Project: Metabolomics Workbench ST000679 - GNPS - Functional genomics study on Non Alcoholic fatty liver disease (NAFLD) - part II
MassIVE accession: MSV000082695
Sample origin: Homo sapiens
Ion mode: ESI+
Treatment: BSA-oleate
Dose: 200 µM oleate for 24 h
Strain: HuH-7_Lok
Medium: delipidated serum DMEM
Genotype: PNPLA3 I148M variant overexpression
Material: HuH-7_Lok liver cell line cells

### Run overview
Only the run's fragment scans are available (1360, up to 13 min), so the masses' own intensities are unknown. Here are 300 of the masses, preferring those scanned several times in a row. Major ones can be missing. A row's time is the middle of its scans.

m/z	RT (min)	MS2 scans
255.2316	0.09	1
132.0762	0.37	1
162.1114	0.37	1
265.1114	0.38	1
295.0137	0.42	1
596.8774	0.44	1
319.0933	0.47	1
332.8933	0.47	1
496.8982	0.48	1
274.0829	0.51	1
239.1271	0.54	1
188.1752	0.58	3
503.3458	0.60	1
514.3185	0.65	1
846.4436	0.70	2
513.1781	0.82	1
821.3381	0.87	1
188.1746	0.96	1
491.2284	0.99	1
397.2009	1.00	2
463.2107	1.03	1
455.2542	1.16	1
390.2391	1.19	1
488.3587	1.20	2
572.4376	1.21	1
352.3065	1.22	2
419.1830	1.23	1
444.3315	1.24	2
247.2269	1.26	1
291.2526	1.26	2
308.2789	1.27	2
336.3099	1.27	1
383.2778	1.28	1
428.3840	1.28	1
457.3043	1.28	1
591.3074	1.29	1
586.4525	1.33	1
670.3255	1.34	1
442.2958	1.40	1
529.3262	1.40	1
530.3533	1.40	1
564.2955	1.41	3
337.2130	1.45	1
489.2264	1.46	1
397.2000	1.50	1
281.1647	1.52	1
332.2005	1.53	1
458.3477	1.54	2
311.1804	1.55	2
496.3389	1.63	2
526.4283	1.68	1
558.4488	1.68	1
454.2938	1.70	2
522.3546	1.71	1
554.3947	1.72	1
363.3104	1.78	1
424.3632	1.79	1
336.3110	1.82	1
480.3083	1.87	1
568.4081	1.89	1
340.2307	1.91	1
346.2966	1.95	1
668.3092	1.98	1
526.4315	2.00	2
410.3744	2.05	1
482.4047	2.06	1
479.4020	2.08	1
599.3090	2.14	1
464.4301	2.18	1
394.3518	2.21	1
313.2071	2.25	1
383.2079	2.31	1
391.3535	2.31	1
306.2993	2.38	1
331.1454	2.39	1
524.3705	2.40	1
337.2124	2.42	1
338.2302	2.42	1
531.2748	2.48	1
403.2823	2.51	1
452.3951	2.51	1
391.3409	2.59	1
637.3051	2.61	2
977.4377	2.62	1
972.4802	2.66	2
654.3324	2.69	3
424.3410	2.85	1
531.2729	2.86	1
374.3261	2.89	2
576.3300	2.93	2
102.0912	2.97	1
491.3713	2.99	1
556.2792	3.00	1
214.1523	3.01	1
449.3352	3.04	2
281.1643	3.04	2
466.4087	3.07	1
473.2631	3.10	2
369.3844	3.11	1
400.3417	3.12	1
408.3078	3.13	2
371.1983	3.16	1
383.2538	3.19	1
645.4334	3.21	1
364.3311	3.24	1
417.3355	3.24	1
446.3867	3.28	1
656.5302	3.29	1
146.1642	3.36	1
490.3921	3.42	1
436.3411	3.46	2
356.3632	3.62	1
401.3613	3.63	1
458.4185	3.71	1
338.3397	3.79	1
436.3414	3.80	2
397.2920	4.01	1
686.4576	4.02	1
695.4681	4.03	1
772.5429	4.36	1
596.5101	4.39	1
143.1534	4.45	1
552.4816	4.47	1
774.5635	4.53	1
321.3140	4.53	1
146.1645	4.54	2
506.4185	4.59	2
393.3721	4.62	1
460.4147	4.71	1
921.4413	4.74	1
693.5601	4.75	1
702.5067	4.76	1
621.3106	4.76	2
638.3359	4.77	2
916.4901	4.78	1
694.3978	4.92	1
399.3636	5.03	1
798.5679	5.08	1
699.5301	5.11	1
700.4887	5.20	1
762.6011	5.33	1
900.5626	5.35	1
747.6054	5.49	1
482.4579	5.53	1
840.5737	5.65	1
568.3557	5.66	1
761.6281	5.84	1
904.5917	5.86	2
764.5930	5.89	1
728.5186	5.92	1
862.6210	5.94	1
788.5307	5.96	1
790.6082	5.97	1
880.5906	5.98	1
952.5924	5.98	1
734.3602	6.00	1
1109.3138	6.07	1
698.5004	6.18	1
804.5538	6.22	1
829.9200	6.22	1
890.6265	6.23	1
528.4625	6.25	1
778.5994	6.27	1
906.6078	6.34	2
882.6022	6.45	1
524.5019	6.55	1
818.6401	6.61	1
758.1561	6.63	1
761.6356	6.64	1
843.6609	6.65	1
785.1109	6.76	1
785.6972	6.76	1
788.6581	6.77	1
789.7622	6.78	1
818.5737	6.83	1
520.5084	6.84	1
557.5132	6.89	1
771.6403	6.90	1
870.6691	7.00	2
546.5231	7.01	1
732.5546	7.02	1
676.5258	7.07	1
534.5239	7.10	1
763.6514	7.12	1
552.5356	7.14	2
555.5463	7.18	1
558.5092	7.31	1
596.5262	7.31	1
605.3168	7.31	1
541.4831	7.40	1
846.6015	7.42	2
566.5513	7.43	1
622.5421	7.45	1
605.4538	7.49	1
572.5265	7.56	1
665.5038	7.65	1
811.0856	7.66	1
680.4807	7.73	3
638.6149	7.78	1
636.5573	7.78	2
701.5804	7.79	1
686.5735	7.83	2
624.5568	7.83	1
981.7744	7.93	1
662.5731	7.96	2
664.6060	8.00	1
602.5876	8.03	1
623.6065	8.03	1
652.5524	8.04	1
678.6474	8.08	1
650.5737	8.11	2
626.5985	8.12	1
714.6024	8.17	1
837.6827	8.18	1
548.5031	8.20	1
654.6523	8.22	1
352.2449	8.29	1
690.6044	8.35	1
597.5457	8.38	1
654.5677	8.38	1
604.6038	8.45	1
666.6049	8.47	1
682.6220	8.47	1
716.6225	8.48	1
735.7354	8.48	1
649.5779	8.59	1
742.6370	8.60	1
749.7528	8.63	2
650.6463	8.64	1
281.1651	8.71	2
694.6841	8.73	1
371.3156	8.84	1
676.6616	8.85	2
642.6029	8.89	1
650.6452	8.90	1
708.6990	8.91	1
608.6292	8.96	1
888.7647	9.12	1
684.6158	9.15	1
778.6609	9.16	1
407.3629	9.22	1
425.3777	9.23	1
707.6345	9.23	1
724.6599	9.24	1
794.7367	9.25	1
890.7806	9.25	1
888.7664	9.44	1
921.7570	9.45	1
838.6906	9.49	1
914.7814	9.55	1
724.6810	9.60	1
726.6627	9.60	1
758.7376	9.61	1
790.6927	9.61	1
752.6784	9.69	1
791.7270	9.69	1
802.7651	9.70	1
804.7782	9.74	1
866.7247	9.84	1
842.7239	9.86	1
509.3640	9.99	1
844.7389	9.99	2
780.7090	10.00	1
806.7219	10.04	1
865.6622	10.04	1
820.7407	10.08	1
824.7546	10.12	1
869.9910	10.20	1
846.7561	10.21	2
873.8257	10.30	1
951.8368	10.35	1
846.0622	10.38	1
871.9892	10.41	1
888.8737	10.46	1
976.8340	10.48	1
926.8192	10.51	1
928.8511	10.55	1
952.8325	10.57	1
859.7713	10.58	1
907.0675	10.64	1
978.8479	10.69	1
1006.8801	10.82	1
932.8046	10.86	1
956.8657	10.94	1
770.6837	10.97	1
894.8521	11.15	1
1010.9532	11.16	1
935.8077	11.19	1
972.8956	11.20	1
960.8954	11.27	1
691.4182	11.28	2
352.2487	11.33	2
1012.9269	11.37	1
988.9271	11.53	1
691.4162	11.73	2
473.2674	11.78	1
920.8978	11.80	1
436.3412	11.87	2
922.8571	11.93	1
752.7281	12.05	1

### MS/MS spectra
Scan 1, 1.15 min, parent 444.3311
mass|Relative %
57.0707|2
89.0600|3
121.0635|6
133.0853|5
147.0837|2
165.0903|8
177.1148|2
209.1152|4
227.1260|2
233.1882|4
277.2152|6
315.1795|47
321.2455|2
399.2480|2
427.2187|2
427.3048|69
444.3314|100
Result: Likely CC(C)(C)CC(C)(C)c1ccc(OCCOCCOCCOCCOCCO)cc1 (C24H42O6, [M+NH4]+). Class: Benzene and substituted derivatives.
Chance of each structure for C24H42O6 [M+NH4]+: CC(C)(C)CC(C)(C)c1ccc(OCCOCCOCCOCCOCCO)cc1: 74%; CCCCCC(C)(C)c1ccc(OCCOCCOCCOCCOCCO)cc1: 5%; something else: 21%
Annotated peaks: 444.3314 precursor; 427.3048 C24H43O6+ (NH3 lost); 315.1795 C16H27O6+ (*c1ccc(OCCOCCOCCOCCOCCO)cc1); 165.0903 C10H13O2+

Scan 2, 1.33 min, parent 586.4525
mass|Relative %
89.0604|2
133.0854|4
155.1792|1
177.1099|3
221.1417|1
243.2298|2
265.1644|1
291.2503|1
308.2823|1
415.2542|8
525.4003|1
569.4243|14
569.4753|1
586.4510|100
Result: [M+NH4]+ of C29H60O10; a weak lead is CCCCCCCCCCCOCCOCCOCCOCCOCCOCCOCCOCCOCCO or something close to it. Class: Organooxygen compounds.
Chance of each structure for C29H60O10 [M+NH4]+: CCCCCCCCCCCOCCOCCOCCOCCOCCOCCOCCOCCOCCO: 24%; CCCCCCCCCC(C)OCCOCCOCCOCCOCCOCCOCCOCCOCCO (in silico): 5%; something else: 71%
Annotated peaks: 586.4510 precursor; 569.4243 C29H61O10+ (NH3 lost); 525.4003 C27H57O9+ (C2H7NO lost); 415.2542 C18H39O10+; 265.1644 C12H25O6+; 155.1792 C11H23+; 133.0854 C6H13O3+; 89.0604 C4H9O2+

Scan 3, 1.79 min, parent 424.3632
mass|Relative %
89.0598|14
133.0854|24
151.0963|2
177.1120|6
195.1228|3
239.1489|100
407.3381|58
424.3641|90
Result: Likely Laureth-5, CCCCCCCCCCCCOCCOCCOCCOCCOCCO or a close isomer (C22H46O6, [M+NH4]+). Class: Organooxygen compounds.
Annotated peaks: 424.3641 precursor; 407.3381 C22H47O6+ (NH3 lost); 239.1489 C10H23O6+

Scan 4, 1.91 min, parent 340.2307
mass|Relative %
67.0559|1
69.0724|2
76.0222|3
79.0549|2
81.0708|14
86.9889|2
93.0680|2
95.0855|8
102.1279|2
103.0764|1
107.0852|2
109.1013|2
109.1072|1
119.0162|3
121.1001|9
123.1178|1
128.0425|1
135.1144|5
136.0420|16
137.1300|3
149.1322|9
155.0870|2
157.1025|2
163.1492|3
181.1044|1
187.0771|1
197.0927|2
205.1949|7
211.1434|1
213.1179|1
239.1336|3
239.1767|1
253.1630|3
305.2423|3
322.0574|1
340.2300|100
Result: Likely S-[(2E,6E)-farnesyl]-cysteine methyl ester, COC(=O)C(N)CSCC=C(C)CCC=C(C)CCC=C(C)C (C19H33NO2S, [M+H]+). Class: Prenol lipids.
Chance of each structure for C19H33NO2S [M+H]+: S-[(2E,6E)-farnesyl]-cysteine methyl ester, COC(=O)C(N)CSCC=C(C)CCC=C(C)CCC=C(C)C: 74%; something else: 26%
Annotated peaks: 340.2300 precursor; 253.1630 C15H25OS+ (C4H9NO lost); 239.1336 C13H21NOS+•; 205.1949 C15H25+ (*CC=C(C)CCC=C(C)CCC=C(C)C); 181.1044 C11H17S+; 149.1322 C11H17+; 136.0420 C4H10NO2S+ (*SCC(N)C(=O)OC); 121.1001 C9H13+; 119.0162 C4H7O2S+; 109.1013 C8H13+; 107.0852 C8H11+; 102.1279 C6H16N+; 95.0855 C7H11+; 86.9889 C3H3OS+; 81.0708 C6H9+; 79.0549 C6H7+; 76.0222 C2H6NS+

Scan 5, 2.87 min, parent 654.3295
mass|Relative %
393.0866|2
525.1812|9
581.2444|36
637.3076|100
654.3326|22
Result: [M+NH4]+ of C33H50O8P2; best candidate, uncertain: CC(C)(C)c1ccc(OP2(=O)OCC3(CO2)COP(=O)(Oc2ccc(C(C)(C)C)cc2C(C)(C)C)OC3)c(C(C)(C)C)c1.
Chance of each structure for C33H50O8P2 [M+NH4]+: CC(C)(C)c1ccc(OP2(=O)OCC3(CO2)COP(=O)(Oc2ccc(C(C)(C)C)cc2C(C)(C)C)OC3)c(C(C)(C)C)c1: 63%; something else: 37%
Annotated peaks: 654.3326 precursor; 637.3076 C33H51O8P2+ (NH3 lost); 581.2444 C29H43O8P2+ (C4H11N lost); 525.1812 C25H35O8P2+

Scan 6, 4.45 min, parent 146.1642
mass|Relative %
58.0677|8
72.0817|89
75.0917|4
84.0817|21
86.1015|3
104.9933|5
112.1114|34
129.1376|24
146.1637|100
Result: Putatively spermidine (C7H19N3, [M+H]+): NCCCCNCCCN.
Annotated peaks: 146.1637 precursor; 129.1376 C7H17N2+ (NH3 lost); 75.0917 C3H11N2+ (C4H9N lost); 72.0817 C4H10N+ (*CCCCN)

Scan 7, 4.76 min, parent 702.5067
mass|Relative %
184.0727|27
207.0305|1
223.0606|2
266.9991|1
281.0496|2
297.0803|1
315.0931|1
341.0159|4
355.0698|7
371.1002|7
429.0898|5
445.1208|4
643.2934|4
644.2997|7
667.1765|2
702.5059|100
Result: Fragments are those of a phosphatidylcholine. Mass fits PC 30:2, C38H72NO8P, as [M+H]+. Only the total of carbons and double bonds is known.
Annotated peaks: 702.5059 precursor; 223.0606 C11H11O5+; 184.0727 C5H15NO4P+

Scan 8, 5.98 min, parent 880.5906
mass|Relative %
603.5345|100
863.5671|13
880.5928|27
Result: Lipid: PI 36:2 (C45H83O13P, [M+NH4]+).
Annotated peaks: 880.5928 precursor; 863.5671 C45H84O13P+ (NH3 lost); 603.5345 C39H71O4+

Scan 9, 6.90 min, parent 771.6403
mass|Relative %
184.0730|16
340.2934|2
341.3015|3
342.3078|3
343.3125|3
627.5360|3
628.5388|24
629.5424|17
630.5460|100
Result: Tentatively the lipid SM 39:2;O2 (C44H87N2O6P, [M+H]+).
Annotated peaks: 184.0730 C5H15NO4P+

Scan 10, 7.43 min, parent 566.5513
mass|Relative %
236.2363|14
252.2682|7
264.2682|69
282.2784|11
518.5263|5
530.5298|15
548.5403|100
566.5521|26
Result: Cer 18:1;O2/18:0, C36H71NO3, [M+H]+; ceramide by its class-specific fragments.
Annotated peaks: 566.5521 precursor; 548.5403 C36H70NO2+ (H2O lost); 530.5298 C36H68NO+ (2 H2O lost); 518.5263 C35H68NO+ (CH4O2 lost); 282.2784 C18H36NO+; 264.2682 C18H34N+; 252.2682 C17H34N+; 236.2363 C16H30N+

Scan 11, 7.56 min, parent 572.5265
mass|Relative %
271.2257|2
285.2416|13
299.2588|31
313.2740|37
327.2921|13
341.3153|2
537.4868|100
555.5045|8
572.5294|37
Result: Lipid: DG 31:0 (C34H66O5, [M+NH4]+).
Annotated peaks: 572.5294 precursor; 537.4868 C34H65O4+ (H2O + NH3 lost); 313.2740 C19H37O3+; 299.2588 C18H35O3+; 285.2416 C17H33O3+

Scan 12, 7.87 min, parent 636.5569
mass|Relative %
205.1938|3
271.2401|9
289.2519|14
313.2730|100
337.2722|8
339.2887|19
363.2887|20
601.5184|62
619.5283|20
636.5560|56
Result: Level 3: DG 36:3 | C39H70O5 | [M+NH4]+. Only the total of carbons and double bonds is known.
Annotated peaks: 636.5560 precursor; 619.5283 C39H71O5+ (NH3 lost); 601.5184 C39H69O4+ (H2O + NH3 lost); 363.2887 C23H39O3+; 339.2887 C21H39O3+; 337.2722 C21H37O3+; 313.2730 C19H37O3+; 289.2519 C20H33O+; 271.2401 C20H31+

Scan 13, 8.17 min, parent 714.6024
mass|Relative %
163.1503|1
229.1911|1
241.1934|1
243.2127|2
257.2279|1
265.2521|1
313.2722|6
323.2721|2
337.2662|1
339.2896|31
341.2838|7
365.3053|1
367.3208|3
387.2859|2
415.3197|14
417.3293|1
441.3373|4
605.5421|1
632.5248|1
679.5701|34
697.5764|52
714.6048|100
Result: Level 3: DG 18:1_24:5 | C45H76O5 | [M+NH4]+.
Annotated peaks: 714.6048 precursor; 697.5764 C45H77O5+ (NH3 lost); 441.3373 C29H45O3+; 415.3197 C27H43O3+; 367.3208 C23H43O3+; 341.2838 C24H37O+; 339.2896 C21H39O3+; 313.2722 C19H37O3+

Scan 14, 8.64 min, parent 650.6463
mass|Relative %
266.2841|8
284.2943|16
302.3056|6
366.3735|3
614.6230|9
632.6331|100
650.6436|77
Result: Tentatively the lipid Cer 42:1;O2 (C42H83NO3, [M+H]+).
Annotated peaks: 650.6436 precursor; 632.6331 C42H82NO2+ (H2O lost); 614.6230 C42H80NO+ (2 H2O lost); 302.3056 C18H40NO2+; 284.2943 C18H38NO+; 266.2841 C18H36N+

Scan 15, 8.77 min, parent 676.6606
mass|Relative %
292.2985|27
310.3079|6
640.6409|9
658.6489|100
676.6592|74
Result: Tentatively the lipid Cer 44:2;O2 (C44H85NO3, [M+H]+).
Annotated peaks: 676.6592 precursor; 658.6489 C44H84NO2+ (H2O lost); 640.6409 C44H82NO+ (2 H2O lost); 292.2985 C20H38N+

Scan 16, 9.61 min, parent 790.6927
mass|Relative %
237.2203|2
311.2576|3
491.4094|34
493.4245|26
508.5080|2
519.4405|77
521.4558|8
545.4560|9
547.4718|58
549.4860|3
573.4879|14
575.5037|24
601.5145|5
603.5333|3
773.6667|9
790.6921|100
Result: triacylglycerol; TG 46:3; C49H88O6; [M+NH4]+.
Annotated peaks: 790.6921 precursor; 773.6667 C49H89O6+ (NH3 lost); 575.5037 C37H67O4+; 573.4879 C37H65O4+; 549.4860 C35H65O4+; 547.4718 C35H63O4+; 545.4560 C35H61O4+; 521.4558 C33H61O4+; 519.4405 C33H59O4+; 493.4245 C31H57O4+; 491.4094 C31H55O4+

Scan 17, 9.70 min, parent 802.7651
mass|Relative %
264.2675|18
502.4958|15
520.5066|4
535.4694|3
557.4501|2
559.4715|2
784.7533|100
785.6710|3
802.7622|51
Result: [M+H]+ of C52H99NO4; a weak lead is CCCCCCCCC=CCCCCCCCC(=O)OCC(NC(=O)CCCCCCCCCCCCCCC)C(O)C=CCCCCCCCCCCCCC or something close to it.
Annotated peaks: 802.7622 precursor; 784.7533 C52H98NO3+ (H2O lost); 502.4958 C34H64NO+; 264.2675 C18H34N+

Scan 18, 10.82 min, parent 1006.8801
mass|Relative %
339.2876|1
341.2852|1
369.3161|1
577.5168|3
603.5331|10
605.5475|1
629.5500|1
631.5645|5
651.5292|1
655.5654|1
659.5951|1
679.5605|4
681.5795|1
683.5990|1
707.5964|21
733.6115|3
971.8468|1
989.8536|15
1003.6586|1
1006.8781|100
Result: triacylglycerol; TG 62:7; C65H112O6; [M+NH4]+.
Annotated peaks: 1006.8781 precursor; 989.8536 C65H113O6+ (NH3 lost); 971.8468 C65H111O5+ (H2O + NH3 lost); 733.6115 C49H81O4+; 707.5964 C47H79O4+; 683.5990 C45H79O4+; 681.5795 C45H77O4+; 659.5951 C43H79O4+; 631.5645 C41H75O4+; 629.5500 C41H73O4+; 603.5331 C39H71O4+; 577.5168 C37H69O4+; 369.3161 C26H41O+; 339.2876 C21H39O3+

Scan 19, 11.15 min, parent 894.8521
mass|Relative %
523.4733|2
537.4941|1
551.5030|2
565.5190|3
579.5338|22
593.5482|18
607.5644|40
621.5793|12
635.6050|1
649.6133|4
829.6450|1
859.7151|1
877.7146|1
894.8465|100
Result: triacylglycerol; TG 53:0; C56H108O6; [M+NH4]+.
Annotated peaks: 894.8465 precursor; 649.6133 C42H81O4+; 621.5793 C40H77O4+; 607.5644 C39H75O4+; 593.5482 C38H73O4+; 579.5338 C37H71O4+; 565.5190 C36H69O4+; 551.5030 C35H67O4+; 523.4733 C33H63O4+

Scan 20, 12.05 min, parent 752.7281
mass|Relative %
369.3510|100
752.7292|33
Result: cholesteryl ester; CE 24:1; C51H90O2; [M+NH4]+.
Annotated peaks: 752.7292 precursor; 369.3510 C27H45+

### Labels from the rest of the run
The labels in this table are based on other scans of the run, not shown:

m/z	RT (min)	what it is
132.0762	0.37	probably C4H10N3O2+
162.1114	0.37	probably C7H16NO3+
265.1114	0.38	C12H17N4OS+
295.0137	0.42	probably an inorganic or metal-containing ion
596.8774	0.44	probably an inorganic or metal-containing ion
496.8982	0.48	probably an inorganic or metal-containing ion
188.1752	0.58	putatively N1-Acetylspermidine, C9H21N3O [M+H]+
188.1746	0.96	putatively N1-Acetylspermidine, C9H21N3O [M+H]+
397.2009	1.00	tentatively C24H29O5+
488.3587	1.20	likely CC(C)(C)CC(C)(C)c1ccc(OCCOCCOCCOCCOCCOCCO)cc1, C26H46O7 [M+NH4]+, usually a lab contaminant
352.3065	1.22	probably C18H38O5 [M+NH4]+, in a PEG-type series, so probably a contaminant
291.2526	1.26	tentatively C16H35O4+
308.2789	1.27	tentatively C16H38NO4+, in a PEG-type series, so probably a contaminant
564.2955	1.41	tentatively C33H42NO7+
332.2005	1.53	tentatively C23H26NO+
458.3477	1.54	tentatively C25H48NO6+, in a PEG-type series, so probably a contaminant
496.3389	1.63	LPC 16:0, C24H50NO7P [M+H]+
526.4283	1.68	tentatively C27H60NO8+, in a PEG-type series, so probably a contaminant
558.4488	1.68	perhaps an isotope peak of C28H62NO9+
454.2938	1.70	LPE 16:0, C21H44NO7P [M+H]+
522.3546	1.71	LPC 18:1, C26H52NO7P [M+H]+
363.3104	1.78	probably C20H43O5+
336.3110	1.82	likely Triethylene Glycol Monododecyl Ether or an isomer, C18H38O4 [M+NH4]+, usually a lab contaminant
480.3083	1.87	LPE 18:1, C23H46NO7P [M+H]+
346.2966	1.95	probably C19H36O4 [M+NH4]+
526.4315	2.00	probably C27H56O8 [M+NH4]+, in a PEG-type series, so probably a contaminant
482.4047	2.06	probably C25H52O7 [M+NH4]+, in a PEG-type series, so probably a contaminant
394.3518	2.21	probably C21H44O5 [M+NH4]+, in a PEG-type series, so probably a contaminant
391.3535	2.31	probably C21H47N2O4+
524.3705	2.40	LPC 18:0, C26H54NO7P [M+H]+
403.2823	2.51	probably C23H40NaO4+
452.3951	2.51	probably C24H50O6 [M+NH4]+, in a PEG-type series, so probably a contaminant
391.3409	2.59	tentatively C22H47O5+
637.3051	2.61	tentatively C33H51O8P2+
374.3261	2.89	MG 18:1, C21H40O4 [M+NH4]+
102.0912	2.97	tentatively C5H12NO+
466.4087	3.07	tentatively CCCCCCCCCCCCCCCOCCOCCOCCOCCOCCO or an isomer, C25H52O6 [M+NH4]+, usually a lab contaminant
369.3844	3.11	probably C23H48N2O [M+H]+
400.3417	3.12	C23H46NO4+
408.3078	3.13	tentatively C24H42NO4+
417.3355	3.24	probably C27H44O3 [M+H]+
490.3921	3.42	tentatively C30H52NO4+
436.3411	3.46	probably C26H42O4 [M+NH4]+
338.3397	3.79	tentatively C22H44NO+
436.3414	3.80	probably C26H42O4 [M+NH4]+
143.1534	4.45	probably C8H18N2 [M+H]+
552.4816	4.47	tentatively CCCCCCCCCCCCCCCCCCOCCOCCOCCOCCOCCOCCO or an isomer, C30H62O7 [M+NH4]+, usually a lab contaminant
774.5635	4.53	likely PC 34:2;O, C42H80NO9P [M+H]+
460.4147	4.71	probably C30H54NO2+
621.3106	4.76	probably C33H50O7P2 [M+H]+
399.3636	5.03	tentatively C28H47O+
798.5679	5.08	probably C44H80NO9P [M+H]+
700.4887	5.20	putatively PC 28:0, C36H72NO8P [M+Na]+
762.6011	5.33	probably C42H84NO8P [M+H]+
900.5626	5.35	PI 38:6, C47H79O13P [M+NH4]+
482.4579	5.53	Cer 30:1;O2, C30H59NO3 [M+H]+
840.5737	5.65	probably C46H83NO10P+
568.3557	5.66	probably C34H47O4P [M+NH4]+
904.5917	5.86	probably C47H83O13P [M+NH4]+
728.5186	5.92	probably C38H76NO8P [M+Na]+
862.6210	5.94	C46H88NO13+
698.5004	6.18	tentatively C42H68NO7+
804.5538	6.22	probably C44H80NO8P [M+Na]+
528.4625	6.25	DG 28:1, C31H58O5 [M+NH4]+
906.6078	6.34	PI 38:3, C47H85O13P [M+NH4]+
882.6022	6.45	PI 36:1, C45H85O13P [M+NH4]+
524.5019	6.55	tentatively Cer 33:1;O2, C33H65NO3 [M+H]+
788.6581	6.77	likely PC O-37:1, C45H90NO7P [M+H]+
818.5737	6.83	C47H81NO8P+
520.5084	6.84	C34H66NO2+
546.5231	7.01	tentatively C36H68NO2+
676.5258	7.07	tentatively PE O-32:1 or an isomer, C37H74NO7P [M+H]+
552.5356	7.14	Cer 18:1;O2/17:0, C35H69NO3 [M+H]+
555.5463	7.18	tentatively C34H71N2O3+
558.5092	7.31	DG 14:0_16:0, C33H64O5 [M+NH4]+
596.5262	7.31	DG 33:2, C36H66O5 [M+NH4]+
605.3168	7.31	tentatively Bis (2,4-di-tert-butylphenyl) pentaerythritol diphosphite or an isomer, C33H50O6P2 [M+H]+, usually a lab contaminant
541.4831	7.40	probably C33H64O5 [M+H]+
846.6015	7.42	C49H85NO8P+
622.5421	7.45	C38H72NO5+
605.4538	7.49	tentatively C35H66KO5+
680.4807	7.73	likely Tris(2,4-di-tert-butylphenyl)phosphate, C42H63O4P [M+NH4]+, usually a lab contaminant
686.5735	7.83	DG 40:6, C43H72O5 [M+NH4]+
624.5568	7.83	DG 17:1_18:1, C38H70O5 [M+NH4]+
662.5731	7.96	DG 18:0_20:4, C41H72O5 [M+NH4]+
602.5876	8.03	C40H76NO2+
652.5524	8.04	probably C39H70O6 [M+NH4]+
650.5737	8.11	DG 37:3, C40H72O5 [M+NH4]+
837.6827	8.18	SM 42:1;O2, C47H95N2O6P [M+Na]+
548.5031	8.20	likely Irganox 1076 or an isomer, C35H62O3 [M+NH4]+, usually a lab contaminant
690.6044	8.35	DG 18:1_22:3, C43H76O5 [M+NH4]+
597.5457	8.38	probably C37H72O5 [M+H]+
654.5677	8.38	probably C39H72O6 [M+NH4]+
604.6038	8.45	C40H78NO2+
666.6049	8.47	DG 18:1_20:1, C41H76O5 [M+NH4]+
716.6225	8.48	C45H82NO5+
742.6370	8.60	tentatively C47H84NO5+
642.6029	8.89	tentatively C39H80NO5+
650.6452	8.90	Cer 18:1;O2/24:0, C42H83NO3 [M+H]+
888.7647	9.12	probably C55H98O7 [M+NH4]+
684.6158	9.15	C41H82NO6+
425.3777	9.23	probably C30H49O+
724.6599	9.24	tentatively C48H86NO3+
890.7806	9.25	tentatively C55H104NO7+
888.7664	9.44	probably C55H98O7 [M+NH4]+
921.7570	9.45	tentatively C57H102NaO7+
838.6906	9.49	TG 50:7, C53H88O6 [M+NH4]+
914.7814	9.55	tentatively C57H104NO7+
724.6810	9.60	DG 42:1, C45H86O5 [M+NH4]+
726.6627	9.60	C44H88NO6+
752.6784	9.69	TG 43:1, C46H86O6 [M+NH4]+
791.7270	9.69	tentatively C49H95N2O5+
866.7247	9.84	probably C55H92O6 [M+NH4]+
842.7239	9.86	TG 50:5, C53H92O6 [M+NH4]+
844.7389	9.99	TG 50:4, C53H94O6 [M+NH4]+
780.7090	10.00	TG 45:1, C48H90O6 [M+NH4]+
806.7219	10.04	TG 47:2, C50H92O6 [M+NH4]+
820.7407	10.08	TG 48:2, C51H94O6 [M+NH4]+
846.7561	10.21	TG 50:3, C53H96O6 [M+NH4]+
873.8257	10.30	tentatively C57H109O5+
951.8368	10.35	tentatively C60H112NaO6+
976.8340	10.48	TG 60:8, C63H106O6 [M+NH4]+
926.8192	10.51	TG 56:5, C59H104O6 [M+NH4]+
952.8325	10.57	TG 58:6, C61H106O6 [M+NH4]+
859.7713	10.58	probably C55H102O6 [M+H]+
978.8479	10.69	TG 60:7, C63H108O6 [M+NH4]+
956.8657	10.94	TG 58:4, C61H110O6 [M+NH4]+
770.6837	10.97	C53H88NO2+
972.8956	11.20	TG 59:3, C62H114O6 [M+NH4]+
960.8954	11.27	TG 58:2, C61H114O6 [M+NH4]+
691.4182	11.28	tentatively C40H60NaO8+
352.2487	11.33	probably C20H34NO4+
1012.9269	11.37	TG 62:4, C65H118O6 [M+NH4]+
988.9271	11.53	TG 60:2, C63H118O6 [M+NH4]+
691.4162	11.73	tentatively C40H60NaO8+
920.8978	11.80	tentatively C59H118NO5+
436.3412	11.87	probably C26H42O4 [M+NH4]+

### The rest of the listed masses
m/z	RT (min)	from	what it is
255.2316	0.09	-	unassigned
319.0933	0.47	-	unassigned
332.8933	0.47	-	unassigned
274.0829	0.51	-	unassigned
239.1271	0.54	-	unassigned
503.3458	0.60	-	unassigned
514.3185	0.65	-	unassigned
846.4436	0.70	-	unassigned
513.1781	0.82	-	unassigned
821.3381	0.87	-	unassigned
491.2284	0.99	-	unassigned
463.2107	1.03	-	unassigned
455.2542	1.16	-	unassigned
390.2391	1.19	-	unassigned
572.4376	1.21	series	likely a PEG-type polymer or detergent, one of a series with steps of C2H4O
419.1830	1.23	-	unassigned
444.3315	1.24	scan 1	likely CC(C)(C)CC(C)(C)c1ccc(OCCOCCOCCOCCOCCO)cc1, C24H42O6 [M+NH4]+, usually a lab contaminant
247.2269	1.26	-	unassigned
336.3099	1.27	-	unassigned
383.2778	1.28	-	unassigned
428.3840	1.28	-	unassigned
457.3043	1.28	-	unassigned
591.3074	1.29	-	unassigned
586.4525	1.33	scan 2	tentatively CCCCCCCCCCCOCCOCCOCCOCCOCCOCCOCCOCCOCCO or an isomer, C29H60O10 [M+NH4]+, usually a lab contaminant
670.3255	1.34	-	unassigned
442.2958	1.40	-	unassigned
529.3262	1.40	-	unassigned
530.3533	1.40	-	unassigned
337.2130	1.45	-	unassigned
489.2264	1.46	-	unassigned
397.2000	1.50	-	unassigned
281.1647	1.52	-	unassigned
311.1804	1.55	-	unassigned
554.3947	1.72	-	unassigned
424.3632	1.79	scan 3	likely Laureth-5 or an isomer, C22H46O6 [M+NH4]+, usually a lab contaminant
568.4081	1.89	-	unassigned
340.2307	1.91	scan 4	likely S-[(2E,6E)-farnesyl]-cysteine methyl ester, C19H33NO2S [M+H]+
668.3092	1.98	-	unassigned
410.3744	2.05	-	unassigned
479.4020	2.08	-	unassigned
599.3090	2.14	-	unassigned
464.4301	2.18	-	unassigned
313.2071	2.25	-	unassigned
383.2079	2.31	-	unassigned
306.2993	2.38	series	likely a PEG-type polymer or detergent, one of a series with steps of C2H4O
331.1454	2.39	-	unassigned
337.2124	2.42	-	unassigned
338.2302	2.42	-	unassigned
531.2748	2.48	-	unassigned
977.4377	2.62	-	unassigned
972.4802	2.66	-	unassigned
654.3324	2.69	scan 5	tentatively CC(C)(C)c1ccc(OP2(=O)OCC3(CO2)COP(=O)(Oc2ccc(C(C)(C)C)cc2C(C)(C)C)OC3)c(C(C)(C)C)c1, C33H50O8P2 [M+NH4]+, usually a lab contaminant
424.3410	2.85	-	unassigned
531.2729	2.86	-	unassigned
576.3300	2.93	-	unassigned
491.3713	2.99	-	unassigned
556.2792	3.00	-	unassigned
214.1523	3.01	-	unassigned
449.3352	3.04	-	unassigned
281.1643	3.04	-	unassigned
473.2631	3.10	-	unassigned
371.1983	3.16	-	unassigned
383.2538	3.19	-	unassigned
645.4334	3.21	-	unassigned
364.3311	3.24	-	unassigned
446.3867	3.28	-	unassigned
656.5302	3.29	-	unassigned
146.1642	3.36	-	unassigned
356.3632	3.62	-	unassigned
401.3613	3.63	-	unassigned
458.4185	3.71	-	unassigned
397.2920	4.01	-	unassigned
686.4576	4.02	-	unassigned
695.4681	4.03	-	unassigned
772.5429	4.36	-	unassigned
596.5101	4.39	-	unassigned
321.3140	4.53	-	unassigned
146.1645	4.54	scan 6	putatively spermidine, C7H19N3 [M+H]+
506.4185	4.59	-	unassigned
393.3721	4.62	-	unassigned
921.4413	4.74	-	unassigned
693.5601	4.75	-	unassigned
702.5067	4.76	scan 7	PC 30:2, C38H72NO8P [M+H]+
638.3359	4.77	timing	probably [M+NH4]+ of the molecule that gives 621.3106 (C33H50O7P2)
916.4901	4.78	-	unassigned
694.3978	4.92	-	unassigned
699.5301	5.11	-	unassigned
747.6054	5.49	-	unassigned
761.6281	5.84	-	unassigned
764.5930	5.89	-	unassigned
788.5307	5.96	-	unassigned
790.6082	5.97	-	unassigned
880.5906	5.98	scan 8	PI 36:2, C45H83O13P [M+NH4]+
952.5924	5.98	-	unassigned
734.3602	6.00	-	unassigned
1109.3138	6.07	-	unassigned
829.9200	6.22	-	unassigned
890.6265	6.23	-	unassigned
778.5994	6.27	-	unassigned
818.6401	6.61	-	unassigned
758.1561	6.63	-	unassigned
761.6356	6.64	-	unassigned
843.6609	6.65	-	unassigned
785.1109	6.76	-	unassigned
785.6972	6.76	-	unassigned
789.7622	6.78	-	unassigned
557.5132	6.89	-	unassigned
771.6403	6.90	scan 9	tentatively SM 39:2;O2, C44H87N2O6P [M+H]+
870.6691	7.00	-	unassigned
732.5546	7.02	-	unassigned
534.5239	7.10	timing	probably [M+H-H2O]+ of the molecule that gives 552.5356 (Cer 18:1;O2/17:0)
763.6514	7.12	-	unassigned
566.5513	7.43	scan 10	Cer 18:1;O2/18:0, C36H71NO3 [M+H]+
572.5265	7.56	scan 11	DG 31:0, C34H66O5 [M+NH4]+
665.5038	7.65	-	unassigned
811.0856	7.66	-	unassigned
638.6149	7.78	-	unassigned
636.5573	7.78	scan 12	DG 36:3, C39H70O5 [M+NH4]+
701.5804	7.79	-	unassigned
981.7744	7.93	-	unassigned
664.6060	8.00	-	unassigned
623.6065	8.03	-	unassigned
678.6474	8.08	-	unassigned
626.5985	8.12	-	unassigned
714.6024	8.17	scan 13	DG 18:1_24:5, C45H76O5 [M+NH4]+
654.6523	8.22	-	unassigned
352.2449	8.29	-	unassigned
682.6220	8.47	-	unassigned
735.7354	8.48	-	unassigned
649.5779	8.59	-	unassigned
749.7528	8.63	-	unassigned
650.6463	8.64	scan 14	tentatively Cer 42:1;O2, C42H83NO3 [M+H]+
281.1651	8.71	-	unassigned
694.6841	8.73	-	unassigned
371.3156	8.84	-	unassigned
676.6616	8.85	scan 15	tentatively Cer 44:2;O2, C44H85NO3 [M+H]+
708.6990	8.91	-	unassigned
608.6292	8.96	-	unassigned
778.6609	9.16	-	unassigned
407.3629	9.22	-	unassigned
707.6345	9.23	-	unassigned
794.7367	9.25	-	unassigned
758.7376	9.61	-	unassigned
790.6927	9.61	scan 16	TG 46:3, C49H88O6 [M+NH4]+
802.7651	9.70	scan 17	tentatively CCCCCCCCC=CCCCCCCCC(=O)OCC(NC(=O)CCCCCCCCCCCCCCC)C(O)C=CCCCCCCCCCCCCC or an isomer, C52H99NO4 [M+H]+
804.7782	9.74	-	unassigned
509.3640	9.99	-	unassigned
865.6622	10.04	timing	probably [M+K]+ of the molecule that gives 844.7389 (TG 50:4)
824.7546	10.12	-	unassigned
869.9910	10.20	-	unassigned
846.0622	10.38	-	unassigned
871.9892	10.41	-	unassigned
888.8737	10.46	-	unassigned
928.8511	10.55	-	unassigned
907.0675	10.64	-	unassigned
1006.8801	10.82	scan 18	TG 62:7, C65H112O6 [M+NH4]+
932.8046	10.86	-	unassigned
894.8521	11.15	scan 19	TG 53:0, C56H108O6 [M+NH4]+
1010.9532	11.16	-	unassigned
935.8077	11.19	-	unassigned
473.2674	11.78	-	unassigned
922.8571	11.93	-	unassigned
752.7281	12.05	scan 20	CE 24:1, C51H90O2 [M+NH4]+

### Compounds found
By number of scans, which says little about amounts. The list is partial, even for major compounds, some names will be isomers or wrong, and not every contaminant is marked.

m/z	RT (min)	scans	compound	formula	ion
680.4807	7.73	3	likely Tris(2,4-di-tert-butylphenyl)phosphate, usually a lab contaminant	C42H63O4P	[M+NH4]+
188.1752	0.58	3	putatively N1-Acetylspermidine	C9H21N3O	[M+H]+
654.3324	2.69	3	tentatively CC(C)(C)c1ccc(OP2(=O)OCC3(CO2)COP(=O)(Oc2ccc(C(C)(C)C)cc2C(C)(C)C)OC3)c(C(C)(C)C)c1, usually a lab contaminant	C33H50O8P2	[M+NH4]+
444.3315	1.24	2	likely CC(C)(C)CC(C)(C)c1ccc(OCCOCCOCCOCCOCCO)cc1, usually a lab contaminant	C24H42O6	[M+NH4]+
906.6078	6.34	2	PI 38:3	C47H85O13P	[M+NH4]+
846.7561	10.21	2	TG 50:3	C53H96O6	[M+NH4]+
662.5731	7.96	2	DG 18:0_20:4	C41H72O5	[M+NH4]+
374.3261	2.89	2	MG 18:1	C21H40O4	[M+NH4]+
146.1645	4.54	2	putatively spermidine	C7H19N3	[M+H]+
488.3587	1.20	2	likely CC(C)(C)CC(C)(C)c1ccc(OCCOCCOCCOCCOCCOCCO)cc1, usually a lab contaminant	C26H46O7	[M+NH4]+
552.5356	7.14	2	Cer 18:1;O2/17:0	C35H69NO3	[M+H]+
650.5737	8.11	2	DG 37:3	C40H72O5	[M+NH4]+
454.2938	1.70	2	LPE 16:0	C21H44NO7P	[M+H]+
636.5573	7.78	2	DG 36:3	C39H70O5	[M+NH4]+
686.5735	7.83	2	DG 40:6	C43H72O5	[M+NH4]+
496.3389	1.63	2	LPC 16:0	C24H50NO7P	[M+H]+
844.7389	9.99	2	TG 50:4	C53H94O6	[M+NH4]+
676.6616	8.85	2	tentatively Cer 44:2;O2	C44H85NO3	[M+H]+
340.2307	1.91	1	likely S-[(2E,6E)-farnesyl]-cysteine methyl ester	C19H33NO2S	[M+H]+
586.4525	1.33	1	tentatively CCCCCCCCCCCOCCOCCOCCOCCOCCOCCOCCOCCOCCO or an isomer, usually a lab contaminant	C29H60O10	[M+NH4]+
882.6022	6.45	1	PI 36:1	C45H85O13P	[M+NH4]+
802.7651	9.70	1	tentatively CCCCCCCCC=CCCCCCCCC(=O)OCC(NC(=O)CCCCCCCCCCCCCCC)C(O)C=CCCCCCCCCCCCCC or an isomer	C52H99NO4	[M+H]+
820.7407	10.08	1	TG 48:2	C51H94O6	[M+NH4]+
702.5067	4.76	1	PC 30:2	C38H72NO8P	[M+H]+
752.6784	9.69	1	TG 43:1	C46H86O6	[M+NH4]+
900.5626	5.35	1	PI 38:6	C47H79O13P	[M+NH4]+
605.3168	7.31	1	tentatively Bis (2,4-di-tert-butylphenyl) pentaerythritol diphosphite or an isomer, usually a lab contaminant	C33H50O6P2	[M+H]+
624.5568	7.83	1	DG 17:1_18:1	C38H70O5	[M+NH4]+
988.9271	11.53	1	TG 60:2	C63H118O6	[M+NH4]+
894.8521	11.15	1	TG 53:0	C56H108O6	[M+NH4]+
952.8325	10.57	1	TG 58:6	C61H106O6	[M+NH4]+
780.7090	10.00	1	TG 45:1	C48H90O6	[M+NH4]+
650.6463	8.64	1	tentatively Cer 42:1;O2	C42H83NO3	[M+H]+
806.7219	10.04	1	TG 47:2	C50H92O6	[M+NH4]+
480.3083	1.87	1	LPE 18:1	C23H46NO7P	[M+H]+
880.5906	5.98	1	PI 36:2	C45H83O13P	[M+NH4]+
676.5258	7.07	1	tentatively PE O-32:1 or an isomer	C37H74NO7P	[M+H]+
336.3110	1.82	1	likely Triethylene Glycol Monododecyl Ether or an isomer, usually a lab contaminant	C18H38O4	[M+NH4]+
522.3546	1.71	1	LPC 18:1	C26H52NO7P	[M+H]+
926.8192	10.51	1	TG 56:5	C59H104O6	[M+NH4]+
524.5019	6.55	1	tentatively Cer 33:1;O2	C33H65NO3	[M+H]+
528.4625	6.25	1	DG 28:1	C31H58O5	[M+NH4]+
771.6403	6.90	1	tentatively SM 39:2;O2	C44H87N2O6P	[M+H]+
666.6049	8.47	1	DG 18:1_20:1	C41H76O5	[M+NH4]+
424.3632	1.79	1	likely Laureth-5 or an isomer, usually a lab contaminant	C22H46O6	[M+NH4]+
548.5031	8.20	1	likely Irganox 1076 or an isomer, usually a lab contaminant	C35H62O3	[M+NH4]+
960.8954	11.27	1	TG 58:2	C61H114O6	[M+NH4]+
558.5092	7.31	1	DG 14:0_16:0	C33H64O5	[M+NH4]+
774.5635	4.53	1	likely PC 34:2;O	C42H80NO9P	[M+H]+
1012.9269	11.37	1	TG 62:4	C65H118O6	[M+NH4]+
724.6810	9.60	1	DG 42:1	C45H86O5	[M+NH4]+
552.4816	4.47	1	tentatively CCCCCCCCCCCCCCCCCCOCCOCCOCCOCCOCCOCCO or an isomer, usually a lab contaminant	C30H62O7	[M+NH4]+
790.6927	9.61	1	TG 46:3	C49H88O6	[M+NH4]+
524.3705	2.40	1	LPC 18:0	C26H54NO7P	[M+H]+
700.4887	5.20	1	putatively PC 28:0	C36H72NO8P	[M+Na]+
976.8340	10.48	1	TG 60:8	C63H106O6	[M+NH4]+
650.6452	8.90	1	Cer 18:1;O2/24:0	C42H83NO3	[M+H]+
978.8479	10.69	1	TG 60:7	C63H108O6	[M+NH4]+
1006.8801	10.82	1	TG 62:7	C65H112O6	[M+NH4]+
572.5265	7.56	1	DG 31:0	C34H66O5	[M+NH4]+
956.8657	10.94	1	TG 58:4	C61H110O6	[M+NH4]+
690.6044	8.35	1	DG 18:1_22:3	C43H76O5	[M+NH4]+
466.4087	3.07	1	tentatively CCCCCCCCCCCCCCCOCCOCCOCCOCCOCCO or an isomer, usually a lab contaminant	C25H52O6	[M+NH4]+
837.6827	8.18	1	SM 42:1;O2	C47H95N2O6P	[M+Na]+
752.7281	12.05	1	CE 24:1	C51H90O2	[M+NH4]+
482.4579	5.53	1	Cer 30:1;O2	C30H59NO3	[M+H]+
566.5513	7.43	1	Cer 18:1;O2/18:0	C36H71NO3	[M+H]+
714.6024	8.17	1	DG 18:1_24:5	C45H76O5	[M+NH4]+
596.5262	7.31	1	DG 33:2	C36H66O5	[M+NH4]+
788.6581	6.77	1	likely PC O-37:1	C45H90NO7P	[M+H]+